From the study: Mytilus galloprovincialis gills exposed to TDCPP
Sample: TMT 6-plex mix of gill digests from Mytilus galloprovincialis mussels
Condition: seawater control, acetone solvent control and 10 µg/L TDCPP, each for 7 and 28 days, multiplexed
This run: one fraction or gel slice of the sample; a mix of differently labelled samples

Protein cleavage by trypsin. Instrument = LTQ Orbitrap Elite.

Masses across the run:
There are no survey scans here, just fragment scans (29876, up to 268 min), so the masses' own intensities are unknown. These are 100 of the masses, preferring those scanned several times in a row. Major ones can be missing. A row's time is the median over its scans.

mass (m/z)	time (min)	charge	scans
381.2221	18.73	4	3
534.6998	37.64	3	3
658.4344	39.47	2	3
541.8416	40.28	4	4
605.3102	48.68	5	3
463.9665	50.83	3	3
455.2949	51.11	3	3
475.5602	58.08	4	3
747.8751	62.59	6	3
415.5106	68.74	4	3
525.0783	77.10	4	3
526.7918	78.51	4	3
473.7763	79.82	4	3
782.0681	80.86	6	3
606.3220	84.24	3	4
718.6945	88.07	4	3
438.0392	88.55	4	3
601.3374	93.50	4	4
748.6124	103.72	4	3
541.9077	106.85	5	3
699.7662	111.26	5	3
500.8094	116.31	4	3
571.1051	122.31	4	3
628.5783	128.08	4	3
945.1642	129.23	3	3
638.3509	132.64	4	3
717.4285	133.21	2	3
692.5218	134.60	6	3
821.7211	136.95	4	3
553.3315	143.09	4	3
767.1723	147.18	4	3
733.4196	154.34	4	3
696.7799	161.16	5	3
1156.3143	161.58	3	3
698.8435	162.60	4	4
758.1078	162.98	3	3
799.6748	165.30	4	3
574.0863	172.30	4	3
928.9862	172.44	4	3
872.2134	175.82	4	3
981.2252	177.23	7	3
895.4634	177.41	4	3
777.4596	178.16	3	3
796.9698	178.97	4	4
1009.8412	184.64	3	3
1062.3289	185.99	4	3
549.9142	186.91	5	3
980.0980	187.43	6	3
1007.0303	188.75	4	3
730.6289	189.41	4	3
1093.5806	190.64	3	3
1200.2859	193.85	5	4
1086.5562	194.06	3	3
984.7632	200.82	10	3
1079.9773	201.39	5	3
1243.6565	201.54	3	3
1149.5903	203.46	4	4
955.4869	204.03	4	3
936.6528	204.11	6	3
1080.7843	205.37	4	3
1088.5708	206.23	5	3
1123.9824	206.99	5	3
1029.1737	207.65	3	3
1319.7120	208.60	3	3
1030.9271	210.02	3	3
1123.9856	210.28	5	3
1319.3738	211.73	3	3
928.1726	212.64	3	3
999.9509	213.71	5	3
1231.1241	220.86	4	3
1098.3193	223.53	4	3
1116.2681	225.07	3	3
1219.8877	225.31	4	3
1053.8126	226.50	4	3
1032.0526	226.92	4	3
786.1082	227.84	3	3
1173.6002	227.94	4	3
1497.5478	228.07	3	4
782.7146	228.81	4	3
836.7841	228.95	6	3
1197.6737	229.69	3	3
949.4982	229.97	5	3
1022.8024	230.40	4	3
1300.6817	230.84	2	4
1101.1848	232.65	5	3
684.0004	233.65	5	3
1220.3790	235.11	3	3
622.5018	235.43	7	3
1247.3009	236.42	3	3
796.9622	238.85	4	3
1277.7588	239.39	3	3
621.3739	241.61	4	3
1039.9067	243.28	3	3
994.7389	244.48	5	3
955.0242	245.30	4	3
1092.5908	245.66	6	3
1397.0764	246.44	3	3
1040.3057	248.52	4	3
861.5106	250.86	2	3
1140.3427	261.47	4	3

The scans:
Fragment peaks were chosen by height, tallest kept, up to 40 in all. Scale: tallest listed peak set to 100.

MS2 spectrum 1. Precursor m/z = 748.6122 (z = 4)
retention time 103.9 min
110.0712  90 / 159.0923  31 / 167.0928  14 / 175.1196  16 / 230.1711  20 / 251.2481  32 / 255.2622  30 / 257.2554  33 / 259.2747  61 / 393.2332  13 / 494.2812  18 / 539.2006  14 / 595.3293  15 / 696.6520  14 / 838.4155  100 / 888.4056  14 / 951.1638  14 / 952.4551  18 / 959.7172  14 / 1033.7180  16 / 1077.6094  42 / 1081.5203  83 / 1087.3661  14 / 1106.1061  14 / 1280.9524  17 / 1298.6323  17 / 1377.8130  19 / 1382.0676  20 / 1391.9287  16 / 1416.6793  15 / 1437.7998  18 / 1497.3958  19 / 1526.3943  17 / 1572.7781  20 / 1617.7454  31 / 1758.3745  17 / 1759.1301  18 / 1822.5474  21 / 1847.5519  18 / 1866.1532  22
Plausible peptides:
1. (tmt)-YTTQDWGHSNSMNYSLSEK(tmt)ER (90%)
Fragment matches:
110.0712,imm. H
159.0923,imm. W
175.1196,y1
230.1711,whole tag
393.2332,b1
494.2812,b2
595.3293,b3
838.4155,b5
1077.6094,y7
1081.5203,b7
1572.7781,y11

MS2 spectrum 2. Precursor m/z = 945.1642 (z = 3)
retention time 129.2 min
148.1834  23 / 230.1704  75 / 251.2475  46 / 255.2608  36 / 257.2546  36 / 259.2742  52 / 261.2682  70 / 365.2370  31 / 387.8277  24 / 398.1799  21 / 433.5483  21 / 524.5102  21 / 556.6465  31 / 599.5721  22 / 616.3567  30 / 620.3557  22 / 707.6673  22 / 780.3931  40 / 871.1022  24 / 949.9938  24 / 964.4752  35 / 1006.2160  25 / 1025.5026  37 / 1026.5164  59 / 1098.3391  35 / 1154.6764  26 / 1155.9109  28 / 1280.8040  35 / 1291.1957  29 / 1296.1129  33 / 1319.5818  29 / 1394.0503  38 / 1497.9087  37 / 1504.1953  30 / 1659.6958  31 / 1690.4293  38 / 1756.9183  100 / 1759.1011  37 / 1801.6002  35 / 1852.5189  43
Plausible peptides:
1. (tmt)-YVQC(cam)PSLPYNK(tmt)PGTTYTMVR (90%)
Fragment matches:
230.1704,whole tag
365.2370,a1
620.3557,b3
780.3931,b4
964.4752,b6
1025.5026,y9
1756.9183,y13

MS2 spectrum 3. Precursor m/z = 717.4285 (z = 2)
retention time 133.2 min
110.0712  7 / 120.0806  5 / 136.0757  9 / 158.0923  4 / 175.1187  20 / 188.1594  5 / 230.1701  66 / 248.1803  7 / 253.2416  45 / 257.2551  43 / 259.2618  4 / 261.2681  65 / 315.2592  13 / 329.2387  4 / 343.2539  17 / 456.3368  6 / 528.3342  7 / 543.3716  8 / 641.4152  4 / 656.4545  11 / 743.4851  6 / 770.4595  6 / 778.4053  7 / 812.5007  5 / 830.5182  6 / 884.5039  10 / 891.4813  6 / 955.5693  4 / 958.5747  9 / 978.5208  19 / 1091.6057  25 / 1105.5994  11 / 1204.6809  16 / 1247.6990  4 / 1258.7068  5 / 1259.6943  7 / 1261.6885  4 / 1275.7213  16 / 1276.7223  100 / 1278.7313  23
Plausible peptides:
1. (tmt)-LISLSSQLSTR (99%)
Fragment matches:
158.0923,y1-NH3
175.1187,y1
230.1701,whole tag
315.2592,a1
343.2539,b1
456.3368,b2
543.3716,b3
656.4545,b4
743.4851,b5
778.4053,y7
812.5007,b6-H2O
830.5182,b6
891.4813,y8
958.5747,b7
978.5208,y9
1091.6057,y10

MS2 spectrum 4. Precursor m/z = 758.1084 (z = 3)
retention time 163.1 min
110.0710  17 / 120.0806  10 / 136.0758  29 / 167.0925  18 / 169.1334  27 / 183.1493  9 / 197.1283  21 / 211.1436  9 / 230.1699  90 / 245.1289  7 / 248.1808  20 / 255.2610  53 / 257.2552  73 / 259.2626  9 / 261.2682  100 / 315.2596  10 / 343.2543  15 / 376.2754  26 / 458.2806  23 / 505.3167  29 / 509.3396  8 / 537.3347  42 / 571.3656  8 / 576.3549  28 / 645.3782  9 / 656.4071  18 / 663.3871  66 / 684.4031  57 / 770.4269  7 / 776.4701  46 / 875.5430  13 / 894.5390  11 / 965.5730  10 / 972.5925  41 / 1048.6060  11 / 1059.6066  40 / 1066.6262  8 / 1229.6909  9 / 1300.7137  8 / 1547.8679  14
Plausible peptides:
1. (tmt)-IH(cam)FPLATYAPVISAEK(tmt) (90%)
Fragment matches:
110.0710,imm. H
120.0806,imm. F
136.0758,imm. Y
169.1334,internal PV-CO
183.1493,internal PL-CO
197.1283,internal PV
211.1436,internal PL
230.1699,whole tag
245.1289,internal FP
315.2596,a1
343.2543,b1
376.2754,y1
505.3167,y2
509.3396,a2
537.3347,b2
576.3549,y3
645.3782,y4-H2O
656.4071,a3
663.3871,y4
684.4031,b3
776.4701,y5
875.5430,y6
894.5390,b5
965.5730,b6
972.5925,y7
1048.6060,b7-H2O
1066.6262,b7
1229.6909,b8
1300.7137,b9

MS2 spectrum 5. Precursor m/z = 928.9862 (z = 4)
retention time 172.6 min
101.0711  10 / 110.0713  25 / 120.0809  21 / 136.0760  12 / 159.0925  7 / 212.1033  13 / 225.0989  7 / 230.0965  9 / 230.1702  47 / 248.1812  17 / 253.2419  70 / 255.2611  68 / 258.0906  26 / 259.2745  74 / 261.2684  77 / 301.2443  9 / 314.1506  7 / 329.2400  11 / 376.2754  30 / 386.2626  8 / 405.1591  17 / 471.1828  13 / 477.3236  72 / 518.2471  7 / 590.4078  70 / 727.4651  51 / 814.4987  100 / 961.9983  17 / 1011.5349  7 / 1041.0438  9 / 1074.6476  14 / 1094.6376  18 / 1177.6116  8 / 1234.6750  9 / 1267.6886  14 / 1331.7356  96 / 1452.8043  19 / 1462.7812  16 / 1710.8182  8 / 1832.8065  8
Plausible peptides:
1. (tmt)-VGMGYK(tmt)PNFPNSGDVTQMPC(cam)FISHLTK(tmt) (99%)
Fragment matches:
101.0711,imm. Q
110.0713,imm. H
120.0809,imm. F
136.0760,imm. Y
212.1033,internal PN
225.0989,internal SH
230.0965,internal PC(cam)-CO
230.1702,whole tag
258.0906,internal PC(cam)
301.2443,a1
329.2400,b1
376.2754,y1
386.2626,b2
405.1591,internal PC(cam)F
471.1828,internal PNSGD
477.3236,y2
518.2471,internal PC(cam)FI
590.4078,y3
727.4651,y4
814.4987,y5
961.9983,b14^2+
1011.5349,b15^2+
1074.6476,y7
1094.6376,b6
1234.6750,y8
1331.7356,y9
1452.8043,b9
1462.7812,y10

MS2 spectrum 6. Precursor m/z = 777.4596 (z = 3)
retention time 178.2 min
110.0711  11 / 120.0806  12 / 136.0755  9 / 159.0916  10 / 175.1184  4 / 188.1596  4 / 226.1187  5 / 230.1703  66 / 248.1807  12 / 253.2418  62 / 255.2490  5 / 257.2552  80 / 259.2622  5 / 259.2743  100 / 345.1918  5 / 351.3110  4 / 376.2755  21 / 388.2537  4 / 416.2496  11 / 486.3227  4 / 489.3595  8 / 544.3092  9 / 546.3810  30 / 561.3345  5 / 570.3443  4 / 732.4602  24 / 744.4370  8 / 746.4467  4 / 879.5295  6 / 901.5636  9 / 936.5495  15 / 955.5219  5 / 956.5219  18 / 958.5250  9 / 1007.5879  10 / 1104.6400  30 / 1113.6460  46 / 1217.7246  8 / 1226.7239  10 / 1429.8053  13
Plausible peptides:
1. (tmt)-WQK(tmt)PDLPAGFWGLK(tmt) (99%)
Fragment matches:
120.0806,imm. F
159.0916,imm. W
226.1187,internal PAG
230.1703,whole tag
376.2755,y1
388.2537,a1
416.2496,b1
489.3595,y2
544.3092,b2
546.3810,y3
570.3443,internal K(tmt)PD
732.4602,y4
879.5295,y5
901.5636,b3
936.5495,y6
1007.5879,y7
1104.6400,y8
1113.6460,b5
1217.7246,y9
1226.7239,b6
1429.8053,y11

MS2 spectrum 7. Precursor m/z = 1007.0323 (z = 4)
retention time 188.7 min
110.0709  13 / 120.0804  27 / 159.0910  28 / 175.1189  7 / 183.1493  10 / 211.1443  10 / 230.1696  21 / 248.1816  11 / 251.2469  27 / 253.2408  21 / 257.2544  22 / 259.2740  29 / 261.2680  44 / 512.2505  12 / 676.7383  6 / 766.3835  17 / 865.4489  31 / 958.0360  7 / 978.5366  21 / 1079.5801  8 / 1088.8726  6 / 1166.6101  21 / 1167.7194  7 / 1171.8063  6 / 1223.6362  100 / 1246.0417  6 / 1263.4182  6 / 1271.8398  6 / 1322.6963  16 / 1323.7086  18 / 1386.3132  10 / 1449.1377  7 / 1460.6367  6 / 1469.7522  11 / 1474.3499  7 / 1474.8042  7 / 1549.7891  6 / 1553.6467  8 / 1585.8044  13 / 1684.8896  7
Plausible peptides:
1. (tmt)-EHTLVK(tmt)PYQGSGASMPLWDFVGSTLVTNNYVR (90%)
Fragment matches:
110.0709,imm. H
120.0804,imm. F
159.0910,imm. W
175.1189,y1
183.1493,internal PL-CO
211.1443,internal PL
230.1696,whole tag
512.2505,internal PLWD
766.3835,y6
865.4489,y7
978.5366,y8
1079.5801,y9
1166.6101,y10
1223.6362,y11
1322.6963,y12
1323.7086,y12 13C
1469.7522,y13

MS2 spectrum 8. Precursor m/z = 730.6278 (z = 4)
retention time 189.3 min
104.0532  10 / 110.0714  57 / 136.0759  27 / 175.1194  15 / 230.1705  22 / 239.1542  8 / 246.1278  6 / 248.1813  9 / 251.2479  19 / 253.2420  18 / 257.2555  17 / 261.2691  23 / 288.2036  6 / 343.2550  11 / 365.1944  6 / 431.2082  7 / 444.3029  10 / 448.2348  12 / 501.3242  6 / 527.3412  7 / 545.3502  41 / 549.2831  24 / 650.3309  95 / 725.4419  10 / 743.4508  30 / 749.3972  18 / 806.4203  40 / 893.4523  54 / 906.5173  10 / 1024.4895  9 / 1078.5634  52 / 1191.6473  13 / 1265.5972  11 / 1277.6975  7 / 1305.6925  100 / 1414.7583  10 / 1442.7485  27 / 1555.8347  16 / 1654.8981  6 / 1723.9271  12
Plausible peptides:
1. (tmt)-LTTPTYGDLNHLVS(-h2o)ATMSGVTTC(cam)LR (60%)
2. (tmt)-LTTPTYGDLNHLVSAT(-h2o)MSGVTTC(cam)LR (25%)
Fragment matches under the best match:
104.0532,imm. M
110.0714,imm. H
136.0759,imm. Y
175.1194,y1
230.1705,whole tag
288.2036,y2
343.2550,b1
365.1944,internal LNH
431.2082,y3-NH3
444.3029,b2
448.2348,y3
527.3412,b3-H2O
545.3502,b3
549.2831,y4
650.3309,y5
725.4419,b5-H2O
743.4508,b5
749.3972,y6
806.4203,y7
893.4523,y8
906.5173,b6
1024.4895,y9
1078.5634,b8
1191.6473,b9
1265.5972,y12
1277.6975,a10
1305.6925,b10
1414.7583,a11
1442.7485,b11
1555.8347,b12
1654.8981,b13
1723.9271,b14

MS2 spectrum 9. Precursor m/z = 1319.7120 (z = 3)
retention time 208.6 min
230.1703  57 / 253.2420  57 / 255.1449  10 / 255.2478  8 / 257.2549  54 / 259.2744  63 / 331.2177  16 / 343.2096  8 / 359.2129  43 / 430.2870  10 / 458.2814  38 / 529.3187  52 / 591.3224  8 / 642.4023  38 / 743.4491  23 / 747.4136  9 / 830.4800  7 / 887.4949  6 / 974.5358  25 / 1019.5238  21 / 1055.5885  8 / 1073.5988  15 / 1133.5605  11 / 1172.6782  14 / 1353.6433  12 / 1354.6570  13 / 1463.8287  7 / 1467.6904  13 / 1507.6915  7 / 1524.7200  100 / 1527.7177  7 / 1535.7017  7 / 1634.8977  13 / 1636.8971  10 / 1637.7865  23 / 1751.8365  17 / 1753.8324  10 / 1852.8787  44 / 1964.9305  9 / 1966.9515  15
Plausible peptides:
1. (tmt)-EVALTSGSVVK(tmt)FDSILTNIGNGYNANSGVFTAPR (99%)
Fragment matches:
230.1703,whole tag
255.1449,y2-NH3
331.2177,a1
343.2096,y3
359.2129,b1
430.2870,a2
458.2814,b2
529.3187,b3
591.3224,y5
642.4023,b4
743.4491,b5
747.4136,y7
830.4800,b6
887.4949,b7
974.5358,b8
1019.5238,y10
1055.5885,b9-H2O
1073.5988,b9
1133.5605,y11
1172.6782,b10
1353.6433,y13
1354.6570,y13 13C
1467.6904,y14
1507.6915,y15-NH3
1524.7200,y15
1637.7865,y16
1751.8365,y17
1852.8787,y18

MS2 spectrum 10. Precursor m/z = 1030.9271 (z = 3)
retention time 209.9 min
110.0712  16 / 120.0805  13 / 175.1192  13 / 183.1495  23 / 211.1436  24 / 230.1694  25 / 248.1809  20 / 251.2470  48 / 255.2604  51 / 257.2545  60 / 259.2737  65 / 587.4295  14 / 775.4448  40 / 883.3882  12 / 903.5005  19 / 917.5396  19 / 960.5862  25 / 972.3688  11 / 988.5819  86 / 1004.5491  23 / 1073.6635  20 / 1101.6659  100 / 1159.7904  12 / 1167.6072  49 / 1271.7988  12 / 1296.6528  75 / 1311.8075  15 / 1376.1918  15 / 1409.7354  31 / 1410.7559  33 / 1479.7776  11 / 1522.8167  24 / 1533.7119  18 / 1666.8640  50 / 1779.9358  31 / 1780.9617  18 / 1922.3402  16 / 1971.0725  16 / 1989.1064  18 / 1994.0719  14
Plausible peptides:
1. (tmt)-K(tmt)ENSALPILGSLIEYTQPLYVQR (99%)
Fragment matches:
175.1192,y1
183.1495,internal LP-CO
211.1436,internal LP
230.1694,whole tag
587.4295,b1
775.4448,y6
903.5005,y7
917.5396,b4
960.5862,a5
988.5819,b5
1004.5491,y8
1073.6635,a6
1101.6659,b6
1167.6072,y9
1296.6528,y10
1311.8075,b8
1409.7354,y11
1522.8167,y12
1666.8640,y14
1779.9358,y15

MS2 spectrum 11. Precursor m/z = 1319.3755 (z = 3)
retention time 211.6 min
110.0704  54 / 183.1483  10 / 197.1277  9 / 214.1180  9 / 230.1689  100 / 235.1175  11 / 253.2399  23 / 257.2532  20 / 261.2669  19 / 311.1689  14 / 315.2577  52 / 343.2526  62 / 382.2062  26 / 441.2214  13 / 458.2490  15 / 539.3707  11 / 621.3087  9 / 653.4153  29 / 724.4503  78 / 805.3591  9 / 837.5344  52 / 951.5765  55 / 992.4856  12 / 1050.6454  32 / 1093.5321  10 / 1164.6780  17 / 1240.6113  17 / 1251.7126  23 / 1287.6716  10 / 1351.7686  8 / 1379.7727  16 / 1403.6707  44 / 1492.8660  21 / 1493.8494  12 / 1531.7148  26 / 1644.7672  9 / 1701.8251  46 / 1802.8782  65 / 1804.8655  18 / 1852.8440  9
Plausible peptides:
1. (tmt)-IPVNAINVNSQLHPINTVTGLQYFTGLNSYPWR (99%)
Fragment matches:
110.0704,imm. H
197.1277,internal PV
214.1180,internal VN
230.1689,whole tag
235.1175,internal HP
311.1689,internal PVN
315.2577,a1
343.2526,b1
382.2062,internal PVNA
441.2214,y3-NH3
458.2490,y3
539.3707,b3
621.3087,y4
653.4153,b4
724.4503,b5
805.3591,y6-NH3
837.5344,b6
951.5765,b7
992.4856,y8
1050.6454,b8
1093.5321,y9
1164.6780,b9
1240.6113,y10
1251.7126,b10
1379.7727,b11
1403.6707,y11
1492.8660,b12
1531.7148,y12
1701.8251,y14
1802.8782,y15

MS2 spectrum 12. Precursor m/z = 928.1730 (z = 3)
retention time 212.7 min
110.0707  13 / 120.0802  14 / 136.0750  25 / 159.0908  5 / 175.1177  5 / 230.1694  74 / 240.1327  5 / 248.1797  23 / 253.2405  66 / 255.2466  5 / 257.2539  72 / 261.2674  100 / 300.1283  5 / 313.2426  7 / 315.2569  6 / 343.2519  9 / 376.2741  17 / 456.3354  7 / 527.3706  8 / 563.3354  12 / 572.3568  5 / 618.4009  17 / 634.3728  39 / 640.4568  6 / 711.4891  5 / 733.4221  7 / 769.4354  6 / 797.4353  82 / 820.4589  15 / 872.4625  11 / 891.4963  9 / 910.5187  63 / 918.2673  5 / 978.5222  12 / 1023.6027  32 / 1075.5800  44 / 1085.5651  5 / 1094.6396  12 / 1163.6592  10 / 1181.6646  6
Plausible peptides:
1. (tmt)-YVAAYLLASLGGNANPSASDLEK(tmt) (99%)
Fragment matches:
136.0750,imm. Y
230.1694,whole tag
300.1283,internal NAN
376.2741,y1
563.3354,b3
618.4009,y3
634.3728,b4
733.4221,y4
769.4354,a5
797.4353,b5
820.4589,y5
891.4963,y6
910.5187,b6
978.5222,y7
1023.6027,b7
1075.5800,y8
1094.6396,b8
1163.6592,b9-H2O
1181.6646,b9

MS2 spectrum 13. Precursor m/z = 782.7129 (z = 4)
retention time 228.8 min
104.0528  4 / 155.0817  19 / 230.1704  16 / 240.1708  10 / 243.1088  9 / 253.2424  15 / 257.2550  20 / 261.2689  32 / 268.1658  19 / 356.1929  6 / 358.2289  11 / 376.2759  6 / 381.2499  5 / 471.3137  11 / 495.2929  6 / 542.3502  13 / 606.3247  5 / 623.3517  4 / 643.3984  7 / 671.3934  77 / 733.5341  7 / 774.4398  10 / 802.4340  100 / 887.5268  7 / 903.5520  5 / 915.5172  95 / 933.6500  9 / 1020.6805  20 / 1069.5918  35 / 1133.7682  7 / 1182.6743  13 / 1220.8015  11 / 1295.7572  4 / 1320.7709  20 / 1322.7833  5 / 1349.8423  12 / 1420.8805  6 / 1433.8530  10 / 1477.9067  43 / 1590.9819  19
Plausible peptides:
1. (tmt)-QIAEMLPGILNQLGAESLSSLK(tmt)K(tmt) (99%)
Fragment matches:
104.0528,imm. M
155.0817,internal PG
230.1704,whole tag
243.1088,internal NQ
268.1658,internal LPG
356.1929,internal LNQ
358.2289,b1
376.2759,y1
381.2499,internal LPGI
471.3137,b2
495.2929,internal PGILN
542.3502,b3
623.3517,internal PGILNQ
643.3984,a4
671.3934,b4
733.5341,y2
774.4398,a5
802.4340,b5
887.5268,a6
915.5172,b6
933.6500,y4
1020.6805,y5
1069.5918,b8
1133.7682,y6
1182.6743,b9
1220.8015,y7
1295.7572,b10
1349.8423,y8
1420.8805,y9
1477.9067,y10
1590.9819,y11

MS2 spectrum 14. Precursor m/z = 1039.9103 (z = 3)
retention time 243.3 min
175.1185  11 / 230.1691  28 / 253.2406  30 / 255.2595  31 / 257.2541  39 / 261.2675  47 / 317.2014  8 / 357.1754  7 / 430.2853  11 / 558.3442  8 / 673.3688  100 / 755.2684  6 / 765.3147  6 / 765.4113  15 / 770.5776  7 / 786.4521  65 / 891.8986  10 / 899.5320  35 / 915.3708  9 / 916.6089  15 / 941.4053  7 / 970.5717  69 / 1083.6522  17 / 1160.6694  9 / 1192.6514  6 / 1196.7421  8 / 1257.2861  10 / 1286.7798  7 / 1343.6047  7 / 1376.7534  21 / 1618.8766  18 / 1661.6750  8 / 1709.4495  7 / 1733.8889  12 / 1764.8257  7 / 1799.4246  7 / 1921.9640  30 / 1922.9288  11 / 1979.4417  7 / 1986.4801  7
Plausible peptides:
1. (tmt)-SLQDIIAILGMDELSEEDK(tmt)LTVAR (99%)
Fragment matches:
175.1185,y1
230.1691,whole tag
317.2014,b1
357.1754,internal LQD
430.2853,b2
558.3442,b3
673.3688,b4
786.4521,b5
899.5320,b6
916.6089,y6
970.5717,b7
1083.6522,b8
1160.6694,y8
1196.7421,b9
1376.7534,y10
1618.8766,y12
1733.8889,y13
1921.9640,y15

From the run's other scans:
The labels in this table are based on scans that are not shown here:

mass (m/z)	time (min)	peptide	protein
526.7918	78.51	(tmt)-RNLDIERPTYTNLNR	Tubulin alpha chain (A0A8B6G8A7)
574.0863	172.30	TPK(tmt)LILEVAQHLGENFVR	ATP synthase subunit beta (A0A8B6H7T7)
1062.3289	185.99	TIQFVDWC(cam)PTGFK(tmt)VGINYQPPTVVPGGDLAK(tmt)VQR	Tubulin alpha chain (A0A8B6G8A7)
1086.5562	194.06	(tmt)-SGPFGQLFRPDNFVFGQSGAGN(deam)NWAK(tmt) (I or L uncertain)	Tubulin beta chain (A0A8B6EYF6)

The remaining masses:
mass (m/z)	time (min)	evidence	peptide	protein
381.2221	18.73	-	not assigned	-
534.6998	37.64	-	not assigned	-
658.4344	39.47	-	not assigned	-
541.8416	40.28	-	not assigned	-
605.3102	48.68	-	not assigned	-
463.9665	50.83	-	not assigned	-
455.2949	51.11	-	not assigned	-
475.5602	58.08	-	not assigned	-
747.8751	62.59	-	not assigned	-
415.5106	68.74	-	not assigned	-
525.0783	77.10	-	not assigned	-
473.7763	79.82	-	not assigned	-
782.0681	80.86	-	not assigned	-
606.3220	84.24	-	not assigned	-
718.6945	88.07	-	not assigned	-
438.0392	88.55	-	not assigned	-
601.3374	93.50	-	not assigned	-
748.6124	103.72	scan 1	(tmt)-YTTQDWGHSNSMNYSLSEK(tmt)ER	Tektin (A0A8B6HQ37)
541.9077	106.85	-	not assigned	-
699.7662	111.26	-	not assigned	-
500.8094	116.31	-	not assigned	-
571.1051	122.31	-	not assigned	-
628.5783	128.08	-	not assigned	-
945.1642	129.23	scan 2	(tmt)-YVQC(cam)PSLPYNK(tmt)PGTTYTMVR	Coatomer subunit gamma (A0A8B6BSR2)
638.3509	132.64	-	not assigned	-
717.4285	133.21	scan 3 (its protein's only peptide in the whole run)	(tmt)-LISLSSQLSTR	Nesprin-1 (A0A8B6F2T3) (rests on one peptide)
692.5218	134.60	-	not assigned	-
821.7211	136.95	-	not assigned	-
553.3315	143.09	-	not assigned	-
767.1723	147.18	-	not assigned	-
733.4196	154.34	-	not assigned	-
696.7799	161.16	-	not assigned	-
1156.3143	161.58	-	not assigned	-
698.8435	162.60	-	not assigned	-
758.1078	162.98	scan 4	(tmt)-IH(cam)FPLATYAPVISAEK(tmt)	Tubulin alpha chain (A0A8B6G8A7)
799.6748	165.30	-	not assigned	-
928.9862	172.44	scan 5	(tmt)-VGMGYK(tmt)PNFPNSGDVTQMPC(cam)FISHLTK(tmt)	Caspase-3 (A0A8B6H6P4)
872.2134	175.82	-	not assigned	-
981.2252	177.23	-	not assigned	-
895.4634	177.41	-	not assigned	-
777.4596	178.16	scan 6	(tmt)-WQK(tmt)PDLPAGFWGLK(tmt)	Uncharacterized protein (A0A8B6E9W8)
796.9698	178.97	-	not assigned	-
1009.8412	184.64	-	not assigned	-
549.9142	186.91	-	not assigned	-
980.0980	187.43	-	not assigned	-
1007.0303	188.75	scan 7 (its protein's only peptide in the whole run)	(tmt)-EHTLVK(tmt)PYQGSGASMPLWDFVGSTLVTNNYVR	Lectin, mannose-binding 2 (A0A8B6ECB0) (rests on one peptide)
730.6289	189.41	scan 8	(tmt)-LTTPTYGDLNHLVS(-h2o)ATMSGVTTC(cam)LR (site uncertain)	Tubulin beta chain (A0A8B6EYF6)
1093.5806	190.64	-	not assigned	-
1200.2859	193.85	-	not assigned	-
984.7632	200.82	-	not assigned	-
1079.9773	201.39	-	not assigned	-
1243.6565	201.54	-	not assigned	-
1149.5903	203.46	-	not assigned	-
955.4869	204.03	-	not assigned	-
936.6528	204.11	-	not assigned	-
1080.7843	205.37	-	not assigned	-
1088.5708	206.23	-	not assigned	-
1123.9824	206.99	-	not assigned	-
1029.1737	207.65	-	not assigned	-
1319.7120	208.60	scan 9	(tmt)-EVALTSGSVVK(tmt)FDSILTNIGNGYNANSGVFTAPR	MgC1q8
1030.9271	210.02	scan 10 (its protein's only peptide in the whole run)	(tmt)-K(tmt)ENSALPILGSLIEYTQPLYVQR	Sulfhydryl light chain (A0A8B6HH01) (rests on one peptide)
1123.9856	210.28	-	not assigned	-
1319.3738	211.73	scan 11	(tmt)-IPVNAINVNSQLHPINTVTGLQYFTGLNSYPWR	Protein TBATA (A0A8B6BVV3)
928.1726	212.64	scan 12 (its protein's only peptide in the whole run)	(tmt)-YVAAYLLASLGGNANPSASDLEK(tmt)	Large ribosomal subunit protein P2 (B6ZCB1) (rests on one peptide)
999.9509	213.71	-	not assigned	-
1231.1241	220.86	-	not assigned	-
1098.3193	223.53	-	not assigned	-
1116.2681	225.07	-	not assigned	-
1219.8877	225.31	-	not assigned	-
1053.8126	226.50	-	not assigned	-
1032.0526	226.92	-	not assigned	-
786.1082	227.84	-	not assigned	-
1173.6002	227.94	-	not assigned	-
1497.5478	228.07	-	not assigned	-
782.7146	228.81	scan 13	(tmt)-QIAEMLPGILNQLGAESLSSLK(tmt)K(tmt)	Transcription factor BTF3 (A0A8B6DZY1)
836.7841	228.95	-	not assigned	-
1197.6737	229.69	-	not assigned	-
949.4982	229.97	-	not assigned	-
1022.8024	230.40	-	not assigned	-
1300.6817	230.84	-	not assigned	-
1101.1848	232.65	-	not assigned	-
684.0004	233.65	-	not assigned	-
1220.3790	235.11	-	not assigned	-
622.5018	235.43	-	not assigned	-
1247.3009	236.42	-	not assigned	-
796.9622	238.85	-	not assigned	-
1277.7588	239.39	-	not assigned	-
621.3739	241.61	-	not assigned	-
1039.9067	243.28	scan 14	(tmt)-SLQDIIAILGMDELSEEDK(tmt)LTVAR	ATP synthase subunit beta (A0A8B6H7T7)
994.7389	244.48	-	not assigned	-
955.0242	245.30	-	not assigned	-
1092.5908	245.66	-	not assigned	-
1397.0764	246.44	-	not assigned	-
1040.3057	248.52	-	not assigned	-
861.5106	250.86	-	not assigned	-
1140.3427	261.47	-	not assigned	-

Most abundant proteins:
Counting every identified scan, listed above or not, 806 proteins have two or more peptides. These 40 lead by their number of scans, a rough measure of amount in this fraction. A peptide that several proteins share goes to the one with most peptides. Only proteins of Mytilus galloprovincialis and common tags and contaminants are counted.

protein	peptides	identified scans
Tubulin beta chain (MGAL_10B065237, A0A8B6EYF6)	52	153
Tubulin alpha chain (MGAL_10B003789, A0A8B6G8A7)	34	80
Actin (MGAL_10B092169A, A0A8B6GYR0)	37	70
Histone H2A (MGAL_10B000810, A0A8B6F4A1)	20	42
Rootletin (MGAL_10B030738, A0A8B6DTX0)	21	32
Dynein heavy chain, axonemal (MGAL_10B063050, A0A8B6DPS1)	28	31
Uncharacterized protein (MGAL_10B077567, A0A8B6HIV7)	18	30
ATP synthase subunit beta (MGAL_10B034457, A0A8B6H7T7)	16	30
Dynein heavy chain, axonemal (MGAL_10B085544, A0A8B6FT09)	26	27
Histone H4 (Q6WV90)	15	24
Major vault protein (MGAL_10B062589, A0A8B6C847)	17	21
Elongation factor 2 (MGAL_10B026869, A0A8B6EYD8)	15	20
Glyceraldehyde-3-phosphate dehydrogenase (MGAL_10B004219, A0A8B6DZ81)	13	20
Tektin (MGAL_10B026084, A0A8B6GHQ1)	12	20
Cofilin (MGAL_10B014486, A0A8B6CVU1)	9	20
Collagen, type VI, alpha (MGAL_10B022863, A0A8B6H779)	16	18
EF-hand domain-containing protein (MGAL_10B074860, A0A8B6GHU1)	12	18
Isocitrate dehydrogenase [NADP] (I1VYX4)	14	17
Histone H2B (H2B, Q6WV89)	14	17
Spectrin alpha (MGAL_10B045158, A0A8B6D810)	13	17
ADP/ATP translocase (MGAL_10B012675, A0A8B6GV47)	9	17
Clathrin heavy chain (MGAL_10B026917, A0A8B6GYC9)	14	16
Transglutaminase-like domain-containing protein (MGAL_10B086807, A0A8B6H439)	13	16
Outer dense fiber protein 3 (MGAL_10B080979, A0A8B6DGA0)	13	16
Elongation factor 1-alpha (EF1-alpha, Q6BD10)	12	16
Malate dehydrogenase (MGAL_10B042068, A0A8B6C2Y2)	7	16
Calponin-homology (CH) domain-containing protein (MGAL_10B092334B, A0A8B6CDM1)	15	15
Poly [ADP-ribose] polymerase (MGAL_10B032600, A0A8B6CYA7)	14	15
phosphoenolpyruvate carboxykinase (GTP) (MGAL_10B018446, A0A8B6CG53)	13	15
Microtubule-associated protein 1 (MGAL_10B001951, A0A8B6FCP0)	12	15
Alpha-1,4 glucan phosphorylase (MGAL_10B047227, A0A8B6CW94)	12	15
Enolase (MGAL_10B060766, A0A8B6C2P9)	7	15
Dynein heavy chain, axonemal (MGAL_10B002920, A0A8B6BVQ6)	12	14
Actinin alpha (MGAL_10B074205, A0A8B6H3U1)	12	14
Protein disulfide-isomerase (MGAL_10B011470, A0A8B6EJ02)	12	14
NAD(P) transhydrogenase, mitochondrial (MGAL_10B079845, A0A8B6HSX3)	11	14
Tektin (MGAL_10B037938, A0A8B6HQ37)	11	14
VWFA domain-containing protein (MGAL_10B003084, A0A8B6ELM7)	8	14
Cilia- and flagella-associated protein 52 (MGAL_10B001366, A0A8B6F1U6)	11	13
ATP synthase subunit alpha (MGAL_10B056553, A0A8B6CRC1)	11	13